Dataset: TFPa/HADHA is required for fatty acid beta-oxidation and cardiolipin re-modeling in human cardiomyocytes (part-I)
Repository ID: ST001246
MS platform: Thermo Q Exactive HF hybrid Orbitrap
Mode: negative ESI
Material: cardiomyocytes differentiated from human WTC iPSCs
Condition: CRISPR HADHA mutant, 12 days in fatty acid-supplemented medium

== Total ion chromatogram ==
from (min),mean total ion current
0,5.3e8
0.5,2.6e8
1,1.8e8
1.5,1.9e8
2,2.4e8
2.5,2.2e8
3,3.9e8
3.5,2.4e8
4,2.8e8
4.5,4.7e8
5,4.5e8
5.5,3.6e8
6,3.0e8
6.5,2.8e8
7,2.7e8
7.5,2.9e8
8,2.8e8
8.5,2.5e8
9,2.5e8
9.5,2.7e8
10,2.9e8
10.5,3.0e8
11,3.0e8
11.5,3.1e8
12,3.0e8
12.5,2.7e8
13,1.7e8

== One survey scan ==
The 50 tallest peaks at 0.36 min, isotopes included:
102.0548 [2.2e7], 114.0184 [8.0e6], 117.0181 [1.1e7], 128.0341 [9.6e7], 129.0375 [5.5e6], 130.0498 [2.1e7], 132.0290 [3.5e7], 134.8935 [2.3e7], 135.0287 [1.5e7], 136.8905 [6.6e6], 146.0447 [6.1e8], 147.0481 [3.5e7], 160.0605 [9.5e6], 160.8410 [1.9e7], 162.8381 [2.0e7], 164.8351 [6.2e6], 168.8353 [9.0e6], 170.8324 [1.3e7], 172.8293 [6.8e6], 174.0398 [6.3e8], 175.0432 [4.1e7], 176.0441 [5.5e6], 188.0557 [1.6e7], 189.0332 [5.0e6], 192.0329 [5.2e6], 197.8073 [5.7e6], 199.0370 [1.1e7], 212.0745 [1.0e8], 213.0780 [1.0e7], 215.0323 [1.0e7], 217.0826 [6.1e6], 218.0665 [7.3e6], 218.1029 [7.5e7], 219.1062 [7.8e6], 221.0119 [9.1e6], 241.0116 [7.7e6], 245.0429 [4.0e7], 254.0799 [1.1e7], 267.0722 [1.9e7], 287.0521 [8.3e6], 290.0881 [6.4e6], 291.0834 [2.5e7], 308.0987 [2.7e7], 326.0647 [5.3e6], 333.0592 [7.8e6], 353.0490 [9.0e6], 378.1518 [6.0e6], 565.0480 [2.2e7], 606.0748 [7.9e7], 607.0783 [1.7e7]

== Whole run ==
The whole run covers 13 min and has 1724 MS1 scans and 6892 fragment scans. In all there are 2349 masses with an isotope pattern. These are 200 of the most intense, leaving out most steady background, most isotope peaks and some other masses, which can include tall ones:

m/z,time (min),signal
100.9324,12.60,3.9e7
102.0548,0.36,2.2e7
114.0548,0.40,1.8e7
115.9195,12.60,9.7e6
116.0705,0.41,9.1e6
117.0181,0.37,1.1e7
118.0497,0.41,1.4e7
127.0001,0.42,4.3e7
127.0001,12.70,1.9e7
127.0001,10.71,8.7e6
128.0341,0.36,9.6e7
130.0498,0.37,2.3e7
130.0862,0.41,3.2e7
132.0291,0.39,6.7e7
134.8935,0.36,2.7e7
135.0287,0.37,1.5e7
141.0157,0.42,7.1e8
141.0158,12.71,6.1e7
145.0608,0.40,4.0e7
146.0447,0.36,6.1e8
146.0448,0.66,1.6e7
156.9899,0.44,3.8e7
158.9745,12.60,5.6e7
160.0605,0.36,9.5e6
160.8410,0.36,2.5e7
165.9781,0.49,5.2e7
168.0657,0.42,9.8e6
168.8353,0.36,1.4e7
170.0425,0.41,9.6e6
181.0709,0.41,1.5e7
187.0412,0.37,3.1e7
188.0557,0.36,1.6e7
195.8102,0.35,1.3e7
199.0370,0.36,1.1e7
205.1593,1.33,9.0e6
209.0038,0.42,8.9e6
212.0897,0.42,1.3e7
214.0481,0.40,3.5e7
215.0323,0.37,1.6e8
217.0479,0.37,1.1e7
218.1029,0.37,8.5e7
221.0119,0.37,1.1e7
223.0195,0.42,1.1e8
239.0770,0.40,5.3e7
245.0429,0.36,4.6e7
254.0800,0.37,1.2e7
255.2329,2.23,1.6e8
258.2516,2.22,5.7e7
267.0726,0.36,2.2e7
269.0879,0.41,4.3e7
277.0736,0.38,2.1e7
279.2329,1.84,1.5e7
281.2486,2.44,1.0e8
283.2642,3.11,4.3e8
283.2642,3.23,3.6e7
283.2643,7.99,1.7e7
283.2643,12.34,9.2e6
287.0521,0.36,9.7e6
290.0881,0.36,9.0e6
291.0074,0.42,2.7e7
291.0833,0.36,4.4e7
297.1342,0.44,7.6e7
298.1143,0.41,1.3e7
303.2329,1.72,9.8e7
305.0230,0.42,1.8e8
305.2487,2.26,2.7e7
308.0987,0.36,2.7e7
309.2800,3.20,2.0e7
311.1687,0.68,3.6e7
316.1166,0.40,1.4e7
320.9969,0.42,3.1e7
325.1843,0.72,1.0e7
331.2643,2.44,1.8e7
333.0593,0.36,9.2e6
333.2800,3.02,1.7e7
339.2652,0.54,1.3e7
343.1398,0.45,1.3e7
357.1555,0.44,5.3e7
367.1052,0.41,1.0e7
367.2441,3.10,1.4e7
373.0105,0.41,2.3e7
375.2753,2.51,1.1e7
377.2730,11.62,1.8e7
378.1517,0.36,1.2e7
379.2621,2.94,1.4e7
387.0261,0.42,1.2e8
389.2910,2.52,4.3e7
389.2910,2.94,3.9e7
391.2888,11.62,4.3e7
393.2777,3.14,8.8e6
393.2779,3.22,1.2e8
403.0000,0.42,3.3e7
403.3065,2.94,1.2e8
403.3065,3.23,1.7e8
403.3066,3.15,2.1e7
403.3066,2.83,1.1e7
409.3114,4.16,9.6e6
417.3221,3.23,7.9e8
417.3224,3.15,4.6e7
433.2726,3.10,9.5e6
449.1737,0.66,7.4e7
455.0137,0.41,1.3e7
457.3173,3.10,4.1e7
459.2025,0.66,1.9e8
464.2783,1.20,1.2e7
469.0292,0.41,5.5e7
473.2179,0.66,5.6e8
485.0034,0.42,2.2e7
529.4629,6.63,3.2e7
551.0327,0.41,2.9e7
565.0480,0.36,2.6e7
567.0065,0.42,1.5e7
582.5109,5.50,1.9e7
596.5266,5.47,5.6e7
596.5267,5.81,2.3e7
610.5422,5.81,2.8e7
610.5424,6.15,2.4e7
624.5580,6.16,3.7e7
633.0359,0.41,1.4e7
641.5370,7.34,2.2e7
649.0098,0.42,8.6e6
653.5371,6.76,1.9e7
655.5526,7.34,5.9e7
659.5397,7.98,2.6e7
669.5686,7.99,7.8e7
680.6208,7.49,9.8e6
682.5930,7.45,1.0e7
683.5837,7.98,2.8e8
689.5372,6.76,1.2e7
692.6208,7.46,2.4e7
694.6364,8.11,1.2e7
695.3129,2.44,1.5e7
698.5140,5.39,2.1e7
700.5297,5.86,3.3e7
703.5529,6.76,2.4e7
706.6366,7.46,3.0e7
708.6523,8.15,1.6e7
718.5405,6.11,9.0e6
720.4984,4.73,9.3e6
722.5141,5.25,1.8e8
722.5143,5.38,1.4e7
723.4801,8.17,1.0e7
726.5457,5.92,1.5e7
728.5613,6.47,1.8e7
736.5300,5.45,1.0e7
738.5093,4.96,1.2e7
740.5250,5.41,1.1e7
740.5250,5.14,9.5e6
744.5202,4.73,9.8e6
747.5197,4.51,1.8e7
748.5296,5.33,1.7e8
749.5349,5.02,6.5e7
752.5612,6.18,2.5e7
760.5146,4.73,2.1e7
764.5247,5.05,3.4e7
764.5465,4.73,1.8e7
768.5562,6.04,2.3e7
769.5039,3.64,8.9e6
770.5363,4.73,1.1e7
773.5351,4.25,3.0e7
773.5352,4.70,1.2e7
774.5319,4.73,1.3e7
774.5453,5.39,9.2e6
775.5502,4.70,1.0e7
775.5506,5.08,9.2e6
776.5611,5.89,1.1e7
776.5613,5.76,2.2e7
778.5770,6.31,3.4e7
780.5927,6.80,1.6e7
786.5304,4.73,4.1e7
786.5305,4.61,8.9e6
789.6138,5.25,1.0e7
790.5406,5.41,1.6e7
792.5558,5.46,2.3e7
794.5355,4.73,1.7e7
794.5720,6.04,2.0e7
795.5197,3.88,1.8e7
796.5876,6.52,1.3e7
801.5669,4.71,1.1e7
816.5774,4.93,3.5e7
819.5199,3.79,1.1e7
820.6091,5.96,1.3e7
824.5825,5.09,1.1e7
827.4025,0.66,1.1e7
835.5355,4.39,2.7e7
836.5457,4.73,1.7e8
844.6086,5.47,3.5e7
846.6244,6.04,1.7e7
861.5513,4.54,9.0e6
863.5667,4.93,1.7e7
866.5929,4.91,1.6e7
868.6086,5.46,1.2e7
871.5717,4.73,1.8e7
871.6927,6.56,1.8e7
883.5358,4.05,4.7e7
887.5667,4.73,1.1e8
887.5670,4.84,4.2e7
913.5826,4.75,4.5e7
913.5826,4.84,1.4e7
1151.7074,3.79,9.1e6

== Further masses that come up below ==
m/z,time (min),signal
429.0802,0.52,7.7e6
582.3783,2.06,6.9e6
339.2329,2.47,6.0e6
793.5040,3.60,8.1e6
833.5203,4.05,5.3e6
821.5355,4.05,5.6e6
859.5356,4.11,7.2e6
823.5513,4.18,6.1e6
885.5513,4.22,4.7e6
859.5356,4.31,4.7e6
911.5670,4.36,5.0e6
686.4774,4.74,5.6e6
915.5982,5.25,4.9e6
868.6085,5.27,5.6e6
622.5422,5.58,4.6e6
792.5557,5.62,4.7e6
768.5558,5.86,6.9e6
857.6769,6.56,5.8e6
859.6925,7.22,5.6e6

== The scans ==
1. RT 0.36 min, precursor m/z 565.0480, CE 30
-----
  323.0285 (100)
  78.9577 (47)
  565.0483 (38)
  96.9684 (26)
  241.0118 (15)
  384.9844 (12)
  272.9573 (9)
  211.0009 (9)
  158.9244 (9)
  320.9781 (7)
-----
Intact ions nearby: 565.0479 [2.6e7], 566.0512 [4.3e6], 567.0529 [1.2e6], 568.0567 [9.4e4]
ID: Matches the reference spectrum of Uridine diphosphate glucose. Formula C15H24N2O17P2, ion [M-H]-, structure O=c1nc(O)ccn1C1OC(COP(=O)(O)OP(=O)(O)OC2OC(CO)C(O)C(O)C2O)C(O)C1O. No standard was run, so an isomer is possible. Class: Pyrimidine nucleotides.
Peak assignments:
- 565.0483 = C15H23N2O17P2- (precursor)
- 384.9844 = C9H11N2O11P2-
- 323.0285 = C9H12N2O9P-
- 320.9781 = C6H11O11P2-
- 272.9573 = C5H7O9P2-
- 241.0118 = C6H10O8P-
- 211.0009 = C5H8O7P-

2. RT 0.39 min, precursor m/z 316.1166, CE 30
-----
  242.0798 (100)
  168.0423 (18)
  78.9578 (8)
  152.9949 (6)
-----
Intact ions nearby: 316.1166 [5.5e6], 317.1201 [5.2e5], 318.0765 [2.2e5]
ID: C8H20NO6P, seen as [M+CH3COO]-; assigned to Glycero-3-phosphocholine, C[N+](C)(C)CCOP(=O)([O-])OCC(O)CO. Class: Glycerophospholipids.
Peak assignments:
- 242.0798 = C7H17NO6P- from *[N+](C)(C)CCOP(=O)([O-])OCC(O)CO
- 168.0423 = C4H11NO4P-
- 152.9949 = C3H6O5P- glycerophosphate minus water
Ranked candidates for C8H20NO6P [M+CH3COO]-:
- Glycero-3-phosphocholine, C[N+](C)(C)CCOP(=O)([O-])OCC(O)CO, p=0.94
- none of these, p=0.06

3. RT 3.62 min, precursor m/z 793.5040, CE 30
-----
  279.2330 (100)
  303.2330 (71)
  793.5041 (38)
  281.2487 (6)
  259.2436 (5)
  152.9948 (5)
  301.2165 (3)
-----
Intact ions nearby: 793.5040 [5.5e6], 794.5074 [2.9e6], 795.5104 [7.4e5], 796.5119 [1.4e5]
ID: Fragments are those of a phosphatidylglycerol (or its isomer BMP). Mass fits PG 18:2_20:4, C44H75O10P, as [M-H]-. Double-bond positions are not determined.
Peak assignments:
- 793.5041 = C44H74O10P- (precursor)
- 303.2330 = C20H31O2-
- 281.2487 = C18H33O2-
- 279.2330 = C18H31O2-
- 259.2436 = C19H31-

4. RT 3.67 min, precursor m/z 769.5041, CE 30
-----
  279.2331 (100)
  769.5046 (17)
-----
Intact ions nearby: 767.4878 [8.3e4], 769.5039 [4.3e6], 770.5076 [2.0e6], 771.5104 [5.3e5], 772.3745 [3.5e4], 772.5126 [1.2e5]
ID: [M-H]- of PG 18:2_18:2, C42H75O10P (rule-based lipid annotation).
Peak assignments:
- 769.5046 = C42H74O10P- (precursor)
- 279.2331 = C18H31O2-

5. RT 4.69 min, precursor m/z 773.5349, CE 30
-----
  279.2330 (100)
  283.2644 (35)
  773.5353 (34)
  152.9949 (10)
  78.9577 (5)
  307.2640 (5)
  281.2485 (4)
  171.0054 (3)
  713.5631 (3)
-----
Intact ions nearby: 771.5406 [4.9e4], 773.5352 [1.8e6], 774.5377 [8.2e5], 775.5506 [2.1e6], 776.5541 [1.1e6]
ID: Level 3: PG 18:0_18:2 | C42H79O10P | [M-H]-.
Peak assignments:
- 773.5353 = C42H78O10P- (precursor)
- 307.2640 = C20H35O2-
- 283.2644 = C18H35O2-
- 279.2330 = C18H31O2-
- 152.9949 = C3H6O5P-

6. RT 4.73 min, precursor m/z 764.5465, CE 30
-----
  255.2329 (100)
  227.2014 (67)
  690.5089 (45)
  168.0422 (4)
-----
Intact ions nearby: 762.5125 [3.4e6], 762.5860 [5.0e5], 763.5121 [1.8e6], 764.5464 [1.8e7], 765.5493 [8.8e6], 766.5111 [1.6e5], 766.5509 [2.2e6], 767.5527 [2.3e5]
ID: Fragments are those of a phosphatidylcholine. Mass fits PC 14:0_16:0, C38H76NO8P, as [M+CH3COO]-.
Peak assignments:
- 690.5089 = C37H73NO8P- (loss of C3H6O2)
- 255.2329 = C16H31O2-
- 227.2014 = C14H27O2-

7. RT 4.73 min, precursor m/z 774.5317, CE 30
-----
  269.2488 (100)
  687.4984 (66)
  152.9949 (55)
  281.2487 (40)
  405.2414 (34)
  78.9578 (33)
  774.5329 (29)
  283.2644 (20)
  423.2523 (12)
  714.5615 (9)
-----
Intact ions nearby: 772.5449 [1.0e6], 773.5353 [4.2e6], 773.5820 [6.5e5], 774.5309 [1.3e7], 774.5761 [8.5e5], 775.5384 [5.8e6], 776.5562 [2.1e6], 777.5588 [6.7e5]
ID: Lipid: PS 17:0_18:1 (C41H78NO10P, [M-H]-).
Peak assignments:
- 774.5329 = C41H77NO10P- (precursor)
- 687.4984 = C38H72O8P- (loss of C3H5NO2)
- 423.2523 = C20H40O7P-
- 405.2414 = C20H38O6P-
- 283.2644 = C18H35O2-
- 281.2487 = C18H33O2-
- 269.2488 = C17H33O2-
- 152.9949 = C3H6O5P-

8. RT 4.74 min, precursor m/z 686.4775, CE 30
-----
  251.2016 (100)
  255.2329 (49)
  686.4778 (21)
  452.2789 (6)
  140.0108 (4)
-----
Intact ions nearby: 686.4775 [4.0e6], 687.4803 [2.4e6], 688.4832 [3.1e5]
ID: Fragments are those of a phosphatidylethanolamine. Mass fits PE 16:0_16:2, C37H70NO8P, as [M-H]-.
Peak assignments:
- 686.4778 = C37H69NO8P- (precursor)
- 452.2789 = C21H43NO7P-
- 255.2329 = C16H31O2-
- 251.2016 = C16H27O2-

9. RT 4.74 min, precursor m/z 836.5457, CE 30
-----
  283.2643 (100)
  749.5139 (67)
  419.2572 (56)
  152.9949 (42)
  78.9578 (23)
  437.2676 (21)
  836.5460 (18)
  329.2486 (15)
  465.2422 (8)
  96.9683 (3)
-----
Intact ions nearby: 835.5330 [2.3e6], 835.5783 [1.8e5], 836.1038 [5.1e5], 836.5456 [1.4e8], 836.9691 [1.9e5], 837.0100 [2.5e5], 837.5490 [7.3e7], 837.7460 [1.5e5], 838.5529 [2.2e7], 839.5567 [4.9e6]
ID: The fragments point to phosphatidylserine: PS 18:0_22:5, C46H80NO10P, [M-H]-.
Peak assignments:
- 836.5460 = C46H79NO10P- (precursor)
- 749.5139 = C43H74O8P- (loss of C3H5NO2)
- 465.2422 = C25H38O6P-
- 437.2676 = C21H42O7P-
- 419.2572 = C21H40O6P-
- 329.2486 = C22H33O2-
- 283.2643 = C18H35O2-
- 152.9949 = C3H6O5P-

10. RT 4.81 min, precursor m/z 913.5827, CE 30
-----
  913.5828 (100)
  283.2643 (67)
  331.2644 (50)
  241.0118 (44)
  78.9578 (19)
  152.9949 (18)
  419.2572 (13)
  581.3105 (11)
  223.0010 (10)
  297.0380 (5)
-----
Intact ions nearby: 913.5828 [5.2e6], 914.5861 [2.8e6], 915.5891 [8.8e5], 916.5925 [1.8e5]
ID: phosphatidylinositol; PI 18:0_22:4; C49H87O13P; [M-H]-.
Peak assignments:
- 913.5828 = C49H86O13P- (precursor)
- 581.3105 = C27H50O11P-
- 419.2572 = C21H40O6P-
- 331.2644 = C22H35O2-
- 297.0380 = C9H14O9P-
- 283.2643 = C18H35O2-
- 241.0118 = C6H10O8P-
- 223.0010 = C6H8O7P-
- 152.9949 = C3H6O5P-

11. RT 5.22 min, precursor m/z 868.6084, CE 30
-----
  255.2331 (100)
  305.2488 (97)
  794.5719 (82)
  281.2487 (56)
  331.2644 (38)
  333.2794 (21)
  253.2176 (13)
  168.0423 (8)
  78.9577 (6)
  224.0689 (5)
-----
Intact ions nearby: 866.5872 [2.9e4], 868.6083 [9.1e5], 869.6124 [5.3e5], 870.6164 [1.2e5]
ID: Fragments are those of a phosphatidylcholine. Mass fits PC 38:4, C46H84NO8P, as [M+CH3COO]-.
Peak assignments:
- 794.5719 = C45H81NO8P- (loss of C3H6O2)
- 333.2794 = C22H37O2-
- 331.2644 = C22H35O2-
- 305.2488 = C20H33O2-
- 281.2487 = C18H33O2-
- 255.2331 = C16H31O2-
- 253.2176 = C16H29O2-
- 224.0689 = C7H15NO5P-
- 168.0423 = C4H11NO4P-

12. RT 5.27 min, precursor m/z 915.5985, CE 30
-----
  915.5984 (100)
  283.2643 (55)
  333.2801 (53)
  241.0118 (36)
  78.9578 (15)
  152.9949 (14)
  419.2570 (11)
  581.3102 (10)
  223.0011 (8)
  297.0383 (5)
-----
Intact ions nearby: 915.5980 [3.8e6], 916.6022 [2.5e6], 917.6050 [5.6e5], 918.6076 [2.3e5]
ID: [M-H]- of PI 18:0_22:3, C49H89O13P (rule-based lipid annotation).
Peak assignments:
- 915.5984 = C49H88O13P- (precursor)
- 581.3102 = C27H50O11P-
- 419.2570 = C21H40O6P-
- 333.2801 = C22H37O2-
- 297.0383 = C9H14O9P-
- 283.2643 = C18H35O2-
- 241.0118 = C6H10O8P-
- 223.0011 = C6H8O7P-
- 152.9949 = C3H6O5P-

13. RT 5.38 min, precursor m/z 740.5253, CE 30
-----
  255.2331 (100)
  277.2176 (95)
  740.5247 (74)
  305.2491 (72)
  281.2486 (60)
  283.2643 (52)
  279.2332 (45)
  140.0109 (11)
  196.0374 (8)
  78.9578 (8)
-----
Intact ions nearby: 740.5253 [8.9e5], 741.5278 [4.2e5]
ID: Level 3: PE 36:3 | C41H76NO8P | [M-H]-.
Peak assignments:
- 740.5247 = C41H75NO8P- (precursor)
- 305.2491 = C20H33O2-
- 283.2643 = C18H35O2-
- 281.2486 = C18H33O2-
- 279.2332 = C18H31O2-
- 277.2176 = C18H29O2-
- 255.2331 = C16H31O2-
- 196.0374 = C5H11NO5P-
- 140.0109 = C2H7NO4P-

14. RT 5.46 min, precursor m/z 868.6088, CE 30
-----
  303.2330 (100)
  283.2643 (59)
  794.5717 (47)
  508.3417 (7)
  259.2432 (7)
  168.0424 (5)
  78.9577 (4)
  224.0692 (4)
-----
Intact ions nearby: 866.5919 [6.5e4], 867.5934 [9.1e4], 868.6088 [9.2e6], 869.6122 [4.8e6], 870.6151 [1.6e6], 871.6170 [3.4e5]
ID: The fragments point to phosphatidylcholine: PC 18:0_20:4, C46H84NO8P, [M+CH3COO]-.
Peak assignments:
- 794.5717 = C45H81NO8P- (loss of C3H6O2)
- 508.3417 = C25H51NO7P-
- 303.2330 = C20H31O2-
- 283.2643 = C18H35O2-
- 259.2432 = C19H31-
- 168.0424 = C4H11NO4P-

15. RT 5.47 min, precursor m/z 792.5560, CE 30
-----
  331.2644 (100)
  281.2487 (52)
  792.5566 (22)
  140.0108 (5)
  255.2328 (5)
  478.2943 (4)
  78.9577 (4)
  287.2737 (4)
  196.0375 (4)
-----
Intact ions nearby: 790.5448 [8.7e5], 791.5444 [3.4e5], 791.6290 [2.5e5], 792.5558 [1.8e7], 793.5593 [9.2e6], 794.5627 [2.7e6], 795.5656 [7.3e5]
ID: PE 18:1_22:4, C45H80NO8P, [M-H]-; phosphatidylethanolamine by its class-specific fragments.
Peak assignments:
- 792.5566 = C45H79NO8P- (precursor)
- 478.2943 = C23H45NO7P-
- 331.2644 = C22H35O2-
- 281.2487 = C18H33O2-
- 255.2328 = C16H31O2-
- 140.0108 = C2H7NO4P-

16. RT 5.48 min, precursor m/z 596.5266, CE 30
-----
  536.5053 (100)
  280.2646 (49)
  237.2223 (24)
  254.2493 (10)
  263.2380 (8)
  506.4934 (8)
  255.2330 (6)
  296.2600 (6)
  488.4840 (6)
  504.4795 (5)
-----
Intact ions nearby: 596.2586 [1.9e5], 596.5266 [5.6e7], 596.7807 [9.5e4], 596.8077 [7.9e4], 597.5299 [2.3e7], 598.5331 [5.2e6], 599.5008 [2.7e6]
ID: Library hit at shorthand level: Cer 34:1;O2 | C34H67NO3 | [M+CH3COO]-. Class: ceramide.
Peak assignments:
- 536.5053 = C34H66NO3- (loss of C2H4O2)
- 506.4934 = C33H64NO2- (loss of C3H6O3)
- 504.4795 = C33H62NO2- (loss of C3H8O3)
- 488.4840 = C33H62NO-
- 280.2646 = C18H34NO-
- 263.2380 = C18H31O-
- 255.2330 = C16H31O2-
- 254.2493 = C16H32NO-
- 237.2223 = C16H29O-

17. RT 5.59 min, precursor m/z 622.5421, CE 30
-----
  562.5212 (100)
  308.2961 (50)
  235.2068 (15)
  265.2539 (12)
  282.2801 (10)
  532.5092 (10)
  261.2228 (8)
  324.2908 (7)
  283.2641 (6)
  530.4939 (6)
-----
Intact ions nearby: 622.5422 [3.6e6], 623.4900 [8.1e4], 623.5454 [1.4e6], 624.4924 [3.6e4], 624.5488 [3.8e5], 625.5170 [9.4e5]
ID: A weak lead: Cer 36:2;O2, C36H69NO3, [M+CH3COO]-.
Peak assignments:
- 562.5212 = C36H68NO3- (loss of C2H4O2)
- 532.5092 = C35H66NO2- (loss of C3H6O3)
- 530.4939 = C35H64NO2- (loss of C3H8O3)
- 324.2908 = C20H38NO2-
- 308.2961 = C20H38NO-
- 283.2641 = C18H35O2-
- 282.2801 = C18H36NO-
- 265.2539 = C18H33O-
- 261.2228 = C18H29O-
- 235.2068 = C16H27O-

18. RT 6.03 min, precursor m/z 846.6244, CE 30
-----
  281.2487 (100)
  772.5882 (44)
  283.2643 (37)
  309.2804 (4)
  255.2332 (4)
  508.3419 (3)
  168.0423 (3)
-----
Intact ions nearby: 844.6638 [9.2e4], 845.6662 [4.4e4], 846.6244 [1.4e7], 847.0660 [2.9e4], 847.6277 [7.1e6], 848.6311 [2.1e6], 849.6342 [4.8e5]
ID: PC 18:0_18:1, C44H86NO8P, [M+CH3COO]-; phosphatidylcholine by its class-specific fragments.
Peak assignments:
- 772.5882 = C43H83NO8P- (loss of C3H6O2)
- 309.2804 = C20H37O2-
- 283.2643 = C18H35O2-
- 281.2487 = C18H33O2-
- 255.2332 = C16H31O2-

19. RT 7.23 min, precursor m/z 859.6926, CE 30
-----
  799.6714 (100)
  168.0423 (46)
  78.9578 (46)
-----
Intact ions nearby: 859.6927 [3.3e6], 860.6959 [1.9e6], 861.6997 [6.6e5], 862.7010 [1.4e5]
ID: sphingomyelin; SM 42:1;O2; C47H95N2O6P; [M+HCOO]-. Sum composition; the individual chains are not resolved.
Peak assignments:
- 799.6714 = C46H92N2O6P- (loss of C2H4O2)
- 168.0423 = C4H11NO4P-

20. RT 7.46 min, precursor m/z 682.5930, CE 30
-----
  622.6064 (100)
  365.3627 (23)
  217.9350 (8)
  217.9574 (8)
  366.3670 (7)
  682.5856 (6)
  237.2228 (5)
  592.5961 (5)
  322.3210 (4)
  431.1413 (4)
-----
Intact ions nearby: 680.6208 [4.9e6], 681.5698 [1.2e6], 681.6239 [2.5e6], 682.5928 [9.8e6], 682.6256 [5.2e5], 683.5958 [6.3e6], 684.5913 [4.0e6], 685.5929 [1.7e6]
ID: Likely the lipid Cer 42:2;O2 (C42H81NO3, [M+Cl]-). This ion alone may not settle the call.
Peak assignments:
- 682.5856 = C42H81ClNO3- (precursor)
- 237.2228 = C16H29O-

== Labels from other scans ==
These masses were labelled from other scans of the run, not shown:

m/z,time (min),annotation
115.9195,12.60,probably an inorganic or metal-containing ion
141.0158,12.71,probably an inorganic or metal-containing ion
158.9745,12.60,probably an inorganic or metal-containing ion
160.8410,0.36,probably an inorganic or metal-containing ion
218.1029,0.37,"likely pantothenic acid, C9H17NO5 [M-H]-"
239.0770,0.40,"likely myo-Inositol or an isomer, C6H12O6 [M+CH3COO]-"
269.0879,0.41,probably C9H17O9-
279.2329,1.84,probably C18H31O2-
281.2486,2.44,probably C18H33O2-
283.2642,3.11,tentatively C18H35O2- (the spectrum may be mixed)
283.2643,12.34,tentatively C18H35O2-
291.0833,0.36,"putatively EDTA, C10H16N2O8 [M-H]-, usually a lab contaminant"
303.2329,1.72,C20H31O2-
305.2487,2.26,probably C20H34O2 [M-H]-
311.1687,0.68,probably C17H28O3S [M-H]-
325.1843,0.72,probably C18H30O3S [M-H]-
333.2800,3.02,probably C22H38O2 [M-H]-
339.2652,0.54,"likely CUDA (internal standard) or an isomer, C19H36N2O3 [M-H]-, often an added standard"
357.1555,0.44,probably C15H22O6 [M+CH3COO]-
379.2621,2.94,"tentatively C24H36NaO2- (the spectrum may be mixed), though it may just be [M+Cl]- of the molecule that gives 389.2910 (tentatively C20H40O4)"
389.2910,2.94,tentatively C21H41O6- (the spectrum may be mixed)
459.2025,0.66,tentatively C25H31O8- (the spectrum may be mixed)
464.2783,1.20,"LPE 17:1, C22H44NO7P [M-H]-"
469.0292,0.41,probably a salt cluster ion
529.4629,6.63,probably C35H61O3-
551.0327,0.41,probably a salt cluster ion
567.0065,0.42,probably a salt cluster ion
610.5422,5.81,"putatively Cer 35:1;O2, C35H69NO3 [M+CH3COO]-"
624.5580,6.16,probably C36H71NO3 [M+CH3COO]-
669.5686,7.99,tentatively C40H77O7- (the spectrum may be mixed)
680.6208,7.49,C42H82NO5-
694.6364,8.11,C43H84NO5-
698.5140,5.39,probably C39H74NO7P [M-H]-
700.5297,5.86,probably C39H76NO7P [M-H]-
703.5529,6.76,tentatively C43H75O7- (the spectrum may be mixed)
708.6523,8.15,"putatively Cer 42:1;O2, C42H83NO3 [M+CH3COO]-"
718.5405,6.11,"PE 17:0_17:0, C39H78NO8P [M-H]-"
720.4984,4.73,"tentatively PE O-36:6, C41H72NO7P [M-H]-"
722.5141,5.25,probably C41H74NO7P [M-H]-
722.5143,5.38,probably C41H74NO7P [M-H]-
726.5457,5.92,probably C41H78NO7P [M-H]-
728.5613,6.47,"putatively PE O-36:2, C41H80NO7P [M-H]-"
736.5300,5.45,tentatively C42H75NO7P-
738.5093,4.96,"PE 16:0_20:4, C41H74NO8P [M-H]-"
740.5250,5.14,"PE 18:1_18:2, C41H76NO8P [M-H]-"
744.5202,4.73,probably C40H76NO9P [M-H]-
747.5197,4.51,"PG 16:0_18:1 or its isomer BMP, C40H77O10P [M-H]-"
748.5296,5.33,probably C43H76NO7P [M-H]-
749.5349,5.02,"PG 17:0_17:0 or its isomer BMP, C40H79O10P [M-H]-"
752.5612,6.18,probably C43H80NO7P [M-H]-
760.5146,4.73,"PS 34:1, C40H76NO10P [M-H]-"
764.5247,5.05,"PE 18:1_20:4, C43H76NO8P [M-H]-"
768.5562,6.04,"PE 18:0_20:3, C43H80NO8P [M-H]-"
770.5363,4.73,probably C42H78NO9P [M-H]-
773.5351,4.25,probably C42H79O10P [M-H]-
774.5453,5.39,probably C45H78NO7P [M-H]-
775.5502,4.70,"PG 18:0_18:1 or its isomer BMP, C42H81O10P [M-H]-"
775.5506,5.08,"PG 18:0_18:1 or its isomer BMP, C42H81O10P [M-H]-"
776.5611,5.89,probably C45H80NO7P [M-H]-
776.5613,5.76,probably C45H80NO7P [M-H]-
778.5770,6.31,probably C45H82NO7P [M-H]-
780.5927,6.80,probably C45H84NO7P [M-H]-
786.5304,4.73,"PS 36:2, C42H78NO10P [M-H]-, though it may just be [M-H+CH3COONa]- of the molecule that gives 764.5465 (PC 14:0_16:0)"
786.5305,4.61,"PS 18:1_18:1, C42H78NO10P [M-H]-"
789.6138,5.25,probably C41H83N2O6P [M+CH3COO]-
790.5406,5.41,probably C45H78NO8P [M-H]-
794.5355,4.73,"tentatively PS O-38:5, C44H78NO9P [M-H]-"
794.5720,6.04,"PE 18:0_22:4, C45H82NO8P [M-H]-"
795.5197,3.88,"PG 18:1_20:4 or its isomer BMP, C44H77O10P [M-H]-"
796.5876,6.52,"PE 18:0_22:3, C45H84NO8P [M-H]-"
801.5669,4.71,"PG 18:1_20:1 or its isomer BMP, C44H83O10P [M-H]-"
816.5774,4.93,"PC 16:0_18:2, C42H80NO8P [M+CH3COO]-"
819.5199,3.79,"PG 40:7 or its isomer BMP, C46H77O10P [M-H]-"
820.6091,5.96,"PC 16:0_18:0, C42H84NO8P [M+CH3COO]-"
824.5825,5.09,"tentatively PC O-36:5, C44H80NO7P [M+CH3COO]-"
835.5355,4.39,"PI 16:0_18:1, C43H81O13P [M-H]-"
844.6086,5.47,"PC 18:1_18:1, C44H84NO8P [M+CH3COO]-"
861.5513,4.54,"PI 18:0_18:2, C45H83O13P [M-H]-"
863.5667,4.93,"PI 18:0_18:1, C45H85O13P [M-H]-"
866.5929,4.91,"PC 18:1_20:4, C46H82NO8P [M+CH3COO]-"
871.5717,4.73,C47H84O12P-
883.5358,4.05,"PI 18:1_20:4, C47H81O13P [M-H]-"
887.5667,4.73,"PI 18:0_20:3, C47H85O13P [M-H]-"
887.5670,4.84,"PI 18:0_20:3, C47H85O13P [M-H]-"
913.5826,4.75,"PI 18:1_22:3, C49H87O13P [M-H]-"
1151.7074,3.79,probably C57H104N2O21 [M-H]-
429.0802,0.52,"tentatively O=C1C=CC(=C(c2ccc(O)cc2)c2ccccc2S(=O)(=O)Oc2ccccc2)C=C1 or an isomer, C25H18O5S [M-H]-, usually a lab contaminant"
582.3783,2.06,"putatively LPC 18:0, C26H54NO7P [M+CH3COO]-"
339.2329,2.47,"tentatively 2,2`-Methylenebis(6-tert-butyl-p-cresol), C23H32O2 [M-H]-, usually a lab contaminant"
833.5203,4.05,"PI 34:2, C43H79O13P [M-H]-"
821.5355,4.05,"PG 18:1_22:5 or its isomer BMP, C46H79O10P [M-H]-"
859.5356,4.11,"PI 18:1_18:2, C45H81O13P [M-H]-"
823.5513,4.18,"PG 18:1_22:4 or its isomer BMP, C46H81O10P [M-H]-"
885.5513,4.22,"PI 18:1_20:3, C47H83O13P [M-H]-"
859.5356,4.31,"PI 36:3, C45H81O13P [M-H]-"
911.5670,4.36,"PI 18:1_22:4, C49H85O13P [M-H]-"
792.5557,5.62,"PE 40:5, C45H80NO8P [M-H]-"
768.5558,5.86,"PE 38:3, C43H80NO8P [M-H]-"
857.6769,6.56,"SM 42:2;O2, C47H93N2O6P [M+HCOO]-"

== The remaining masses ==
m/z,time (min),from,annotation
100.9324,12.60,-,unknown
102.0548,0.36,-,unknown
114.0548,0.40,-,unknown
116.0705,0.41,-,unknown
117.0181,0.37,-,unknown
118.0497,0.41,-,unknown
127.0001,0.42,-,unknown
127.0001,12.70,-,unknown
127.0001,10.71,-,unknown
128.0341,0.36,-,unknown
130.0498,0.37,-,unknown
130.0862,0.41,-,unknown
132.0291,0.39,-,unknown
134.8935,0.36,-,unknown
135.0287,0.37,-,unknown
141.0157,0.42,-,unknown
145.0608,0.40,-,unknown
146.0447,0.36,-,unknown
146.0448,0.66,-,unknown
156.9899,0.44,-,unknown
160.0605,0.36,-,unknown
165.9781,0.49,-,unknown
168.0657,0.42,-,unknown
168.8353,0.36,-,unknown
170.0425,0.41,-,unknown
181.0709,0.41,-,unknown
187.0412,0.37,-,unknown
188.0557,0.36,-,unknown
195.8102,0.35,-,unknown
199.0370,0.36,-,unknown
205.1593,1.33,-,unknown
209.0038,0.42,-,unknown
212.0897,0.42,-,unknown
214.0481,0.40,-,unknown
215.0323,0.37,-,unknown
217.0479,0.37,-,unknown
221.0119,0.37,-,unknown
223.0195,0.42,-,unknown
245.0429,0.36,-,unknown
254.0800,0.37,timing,probably [M+Cl]- of the molecule that gives 218.1029 (likely pantothenic acid)
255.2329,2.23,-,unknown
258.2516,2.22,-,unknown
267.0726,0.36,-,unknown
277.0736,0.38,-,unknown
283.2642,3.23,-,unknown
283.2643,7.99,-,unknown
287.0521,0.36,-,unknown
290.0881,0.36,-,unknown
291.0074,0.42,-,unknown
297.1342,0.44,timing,probably [M-H]- of the molecule that gives 357.1555 (C15H22O6)
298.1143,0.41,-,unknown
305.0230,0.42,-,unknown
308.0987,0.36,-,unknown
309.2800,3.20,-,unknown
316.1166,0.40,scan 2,"Glycero-3-phosphocholine, C8H20NO6P [M+CH3COO]-"
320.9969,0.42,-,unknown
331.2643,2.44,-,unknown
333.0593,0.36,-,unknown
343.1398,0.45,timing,probably [M+HCOO]- of the molecule that gives 357.1555 (C15H22O6)
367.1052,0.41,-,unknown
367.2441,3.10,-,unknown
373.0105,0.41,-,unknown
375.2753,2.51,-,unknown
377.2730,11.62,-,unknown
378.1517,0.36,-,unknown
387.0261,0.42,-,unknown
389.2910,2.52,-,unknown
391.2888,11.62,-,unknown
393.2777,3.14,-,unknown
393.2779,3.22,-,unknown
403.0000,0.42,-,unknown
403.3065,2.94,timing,probably [M+CH3COO]- of the molecule that gives 389.2910 (tentatively C20H40O4)
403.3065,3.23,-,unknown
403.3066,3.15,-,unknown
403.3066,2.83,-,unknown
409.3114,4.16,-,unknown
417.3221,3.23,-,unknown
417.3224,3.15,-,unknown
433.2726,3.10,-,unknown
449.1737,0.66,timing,probably [M+Cl]- of the molecule that gives 459.2025 (tentatively C24H30O6)
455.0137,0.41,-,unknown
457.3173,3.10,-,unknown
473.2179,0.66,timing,probably [M+CH3COO]- of the molecule that gives 459.2025 (tentatively C24H30O6)
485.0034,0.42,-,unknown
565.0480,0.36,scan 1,"putatively Uridine diphosphate glucose or an isomer, C15H24N2O17P2 [M-H]-"
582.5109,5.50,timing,probably [M+HCOO]- of the molecule that gives 596.5266 (putatively Cer 34:1;O2)
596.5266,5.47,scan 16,"putatively Cer 34:1;O2, C34H67NO3 [M+CH3COO]-"
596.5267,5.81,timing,probably [M+HCOO]- of the molecule that gives 610.5422 (putatively Cer 35:1;O2)
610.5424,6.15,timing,probably [M+HCOO]- of the molecule that gives 624.5580 (C36H71NO3)
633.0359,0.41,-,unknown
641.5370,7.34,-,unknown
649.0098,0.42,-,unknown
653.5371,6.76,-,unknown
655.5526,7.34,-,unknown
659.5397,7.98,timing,probably [M+Cl]- of the molecule that gives 669.5686 (tentatively C39H76O5)
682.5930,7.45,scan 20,"likely Cer 42:2;O2, C42H81NO3 [M+Cl]-"
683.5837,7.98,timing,probably [M+CH3COO]- of the molecule that gives 669.5686 (tentatively C39H76O5)
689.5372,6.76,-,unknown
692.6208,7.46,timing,probably [M+HCOO]- of the molecule that gives 682.5930 (likely Cer 42:2;O2)
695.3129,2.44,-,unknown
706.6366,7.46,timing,probably [M+CH3COO]- of the molecule that gives 682.5930 (likely Cer 42:2;O2)
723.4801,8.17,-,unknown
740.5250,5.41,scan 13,"PE 36:3, C41H76NO8P [M-H]-"
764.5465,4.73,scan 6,"PC 14:0_16:0, C38H76NO8P [M+CH3COO]-"
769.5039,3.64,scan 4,"PG 18:2_18:2 or its isomer BMP, C42H75O10P [M-H]-"
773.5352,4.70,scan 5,"PG 18:0_18:2 or its isomer BMP, C42H79O10P [M-H]-"
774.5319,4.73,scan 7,"PS 17:0_18:1, C41H78NO10P [M-H]-"
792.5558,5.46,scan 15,"PE 18:1_22:4, C45H80NO8P [M-H]-"
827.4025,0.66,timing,probably [2M-H]- of the molecule that gives 459.2025 (tentatively C24H30O6)
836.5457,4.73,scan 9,"PS 18:0_22:5, C46H80NO10P [M-H]-"
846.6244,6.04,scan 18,"PC 18:0_18:1, C44H86NO8P [M+CH3COO]-"
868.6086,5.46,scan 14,"PC 18:0_20:4, C46H84NO8P [M+CH3COO]-"
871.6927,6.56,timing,probably [M+CH3COO]- of the molecule that gives 857.6769 (SM 42:2;O2)
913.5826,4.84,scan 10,"PI 18:0_22:4, C49H87O13P [M-H]-"
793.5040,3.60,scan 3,"PG 18:2_20:4 or its isomer BMP, C44H75O10P [M-H]-"
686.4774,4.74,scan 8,"PE 16:0_16:2, C37H70NO8P [M-H]-"
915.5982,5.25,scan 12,"PI 18:0_22:3, C49H89O13P [M-H]-"
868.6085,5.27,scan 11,"PC 38:4, C46H84NO8P [M+CH3COO]-"
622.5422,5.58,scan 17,"tentatively Cer 36:2;O2, C36H69NO3 [M+CH3COO]-"
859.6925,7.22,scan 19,"SM 42:1;O2, C47H95N2O6P [M+HCOO]-"

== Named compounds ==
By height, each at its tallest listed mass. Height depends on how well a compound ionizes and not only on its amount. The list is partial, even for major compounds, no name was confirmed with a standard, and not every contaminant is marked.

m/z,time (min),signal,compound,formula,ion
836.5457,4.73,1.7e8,PS 18:0_22:5,C46H80NO10P,[M-H]-
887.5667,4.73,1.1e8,PI 18:0_20:3,C47H85O13P,[M-H]-
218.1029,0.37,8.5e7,likely pantothenic acid,C9H17NO5,[M-H]-
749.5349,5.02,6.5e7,PG 17:0_17:0 or its isomer BMP,C40H79O10P,[M-H]-
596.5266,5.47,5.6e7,putatively Cer 34:1;O2,C34H67NO3,[M+CH3COO]-
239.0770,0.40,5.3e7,likely myo-Inositol or an isomer,C6H12O6,[M+CH3COO]-
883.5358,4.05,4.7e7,PI 18:1_20:4,C47H81O13P,[M-H]-
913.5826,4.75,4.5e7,PI 18:1_22:3,C49H87O13P,[M-H]-
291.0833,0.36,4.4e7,"putatively EDTA, usually a lab contaminant",C10H16N2O8,[M-H]-
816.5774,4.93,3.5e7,PC 16:0_18:2,C42H80NO8P,[M+CH3COO]-
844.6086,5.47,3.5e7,PC 18:1_18:1,C44H84NO8P,[M+CH3COO]-
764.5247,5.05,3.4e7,PE 18:1_20:4,C43H76NO8P,[M-H]-
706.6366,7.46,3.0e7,likely Cer 42:2;O2,C42H81NO3,probably [M+CH3COO]-
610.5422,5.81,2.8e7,putatively Cer 35:1;O2,C35H69NO3,[M+CH3COO]-
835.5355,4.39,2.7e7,PI 16:0_18:1,C43H81O13P,[M-H]-
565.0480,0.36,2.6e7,putatively Uridine diphosphate glucose or an isomer,C15H24N2O17P2,[M-H]-
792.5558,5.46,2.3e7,PE 18:1_22:4,C45H80NO8P,[M-H]-
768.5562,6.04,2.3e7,PE 18:0_20:3,C43H80NO8P,[M-H]-
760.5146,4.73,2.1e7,PS 34:1,C40H76NO10P,[M-H]-
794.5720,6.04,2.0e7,PE 18:0_22:4,C45H82NO8P,[M-H]-
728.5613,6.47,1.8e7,putatively PE O-36:2,C41H80NO7P,[M-H]-
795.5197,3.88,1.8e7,PG 18:1_20:4 or its isomer BMP,C44H77O10P,[M-H]-
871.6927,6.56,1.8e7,SM 42:2;O2,C47H93N2O6P,probably [M+CH3COO]-
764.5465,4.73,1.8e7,PC 14:0_16:0,C38H76NO8P,[M+CH3COO]-
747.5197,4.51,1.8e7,PG 16:0_18:1 or its isomer BMP,C40H77O10P,[M-H]-
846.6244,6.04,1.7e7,PC 18:0_18:1,C44H86NO8P,[M+CH3COO]-
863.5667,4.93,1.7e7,PI 18:0_18:1,C45H85O13P,[M-H]-
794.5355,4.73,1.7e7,tentatively PS O-38:5,C44H78NO9P,[M-H]-
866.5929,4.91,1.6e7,PC 18:1_20:4,C46H82NO8P,[M+CH3COO]-
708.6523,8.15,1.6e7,putatively Cer 42:1;O2,C42H83NO3,[M+CH3COO]-
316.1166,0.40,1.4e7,Glycero-3-phosphocholine,C8H20NO6P,[M+CH3COO]-
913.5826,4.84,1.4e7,PI 18:0_22:4,C49H87O13P,[M-H]-
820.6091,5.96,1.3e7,PC 16:0_18:0,C42H84NO8P,[M+CH3COO]-
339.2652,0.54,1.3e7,"likely CUDA (internal standard) or an isomer, often an added standard",C19H36N2O3,[M-H]-
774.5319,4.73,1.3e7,PS 17:0_18:1,C41H78NO10P,[M-H]-
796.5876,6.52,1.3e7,PE 18:0_22:3,C45H84NO8P,[M-H]-
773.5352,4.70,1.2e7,PG 18:0_18:2 or its isomer BMP,C42H79O10P,[M-H]-
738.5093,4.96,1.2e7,PE 16:0_20:4,C41H74NO8P,[M-H]-
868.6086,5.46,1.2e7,PC 18:0_20:4,C46H84NO8P,[M+CH3COO]-
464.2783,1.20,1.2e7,LPE 17:1,C22H44NO7P,[M-H]-
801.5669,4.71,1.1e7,PG 18:1_20:1 or its isomer BMP,C44H83O10P,[M-H]-
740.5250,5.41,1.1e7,PE 36:3,C41H76NO8P,[M-H]-
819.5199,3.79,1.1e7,PG 40:7 or its isomer BMP,C46H77O10P,[M-H]-
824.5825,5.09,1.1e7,tentatively PC O-36:5,C44H80NO7P,[M+CH3COO]-
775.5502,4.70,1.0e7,PG 18:0_18:1 or its isomer BMP,C42H81O10P,[M-H]-
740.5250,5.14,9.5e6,PE 18:1_18:2,C41H76NO8P,[M-H]-
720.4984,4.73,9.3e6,tentatively PE O-36:6,C41H72NO7P,[M-H]-
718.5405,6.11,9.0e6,PE 17:0_17:0,C39H78NO8P,[M-H]-
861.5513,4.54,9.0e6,PI 18:0_18:2,C45H83O13P,[M-H]-
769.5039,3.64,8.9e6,PG 18:2_18:2 or its isomer BMP,C42H75O10P,[M-H]-
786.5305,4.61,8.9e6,PS 18:1_18:1,C42H78NO10P,[M-H]-
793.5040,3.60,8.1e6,PG 18:2_20:4 or its isomer BMP,C44H75O10P,[M-H]-
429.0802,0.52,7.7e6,"tentatively O=C1C=CC(=C(c2ccc(O)cc2)c2ccccc2S(=O)(=O)Oc2ccccc2)C=C1 or an isomer, usually a lab contaminant",C25H18O5S,[M-H]-
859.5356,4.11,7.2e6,PI 18:1_18:2,C45H81O13P,[M-H]-
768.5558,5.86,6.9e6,PE 38:3,C43H80NO8P,[M-H]-
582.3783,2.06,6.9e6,putatively LPC 18:0,C26H54NO7P,[M+CH3COO]-
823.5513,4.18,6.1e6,PG 18:1_22:4 or its isomer BMP,C46H81O10P,[M-H]-
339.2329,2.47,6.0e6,"tentatively 2,2`-Methylenebis(6-tert-butyl-p-cresol), usually a lab contaminant",C23H32O2,[M-H]-
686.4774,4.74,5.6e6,PE 16:0_16:2,C37H70NO8P,[M-H]-
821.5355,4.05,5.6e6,PG 18:1_22:5 or its isomer BMP,C46H79O10P,[M-H]-
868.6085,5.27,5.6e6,PC 38:4,C46H84NO8P,[M+CH3COO]-
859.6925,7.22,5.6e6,SM 42:1;O2,C47H95N2O6P,[M+HCOO]-
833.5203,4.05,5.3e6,PI 34:2,C43H79O13P,[M-H]-
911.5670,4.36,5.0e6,PI 18:1_22:4,C49H85O13P,[M-H]-
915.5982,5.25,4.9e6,PI 18:0_22:3,C49H89O13P,[M-H]-
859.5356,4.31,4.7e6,PI 36:3,C45H81O13P,[M-H]-
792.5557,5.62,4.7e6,PE 40:5,C45H80NO8P,[M-H]-
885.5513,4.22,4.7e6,PI 18:1_20:3,C47H83O13P,[M-H]-
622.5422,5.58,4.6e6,tentatively Cer 36:2;O2,C36H69NO3,[M+CH3COO]-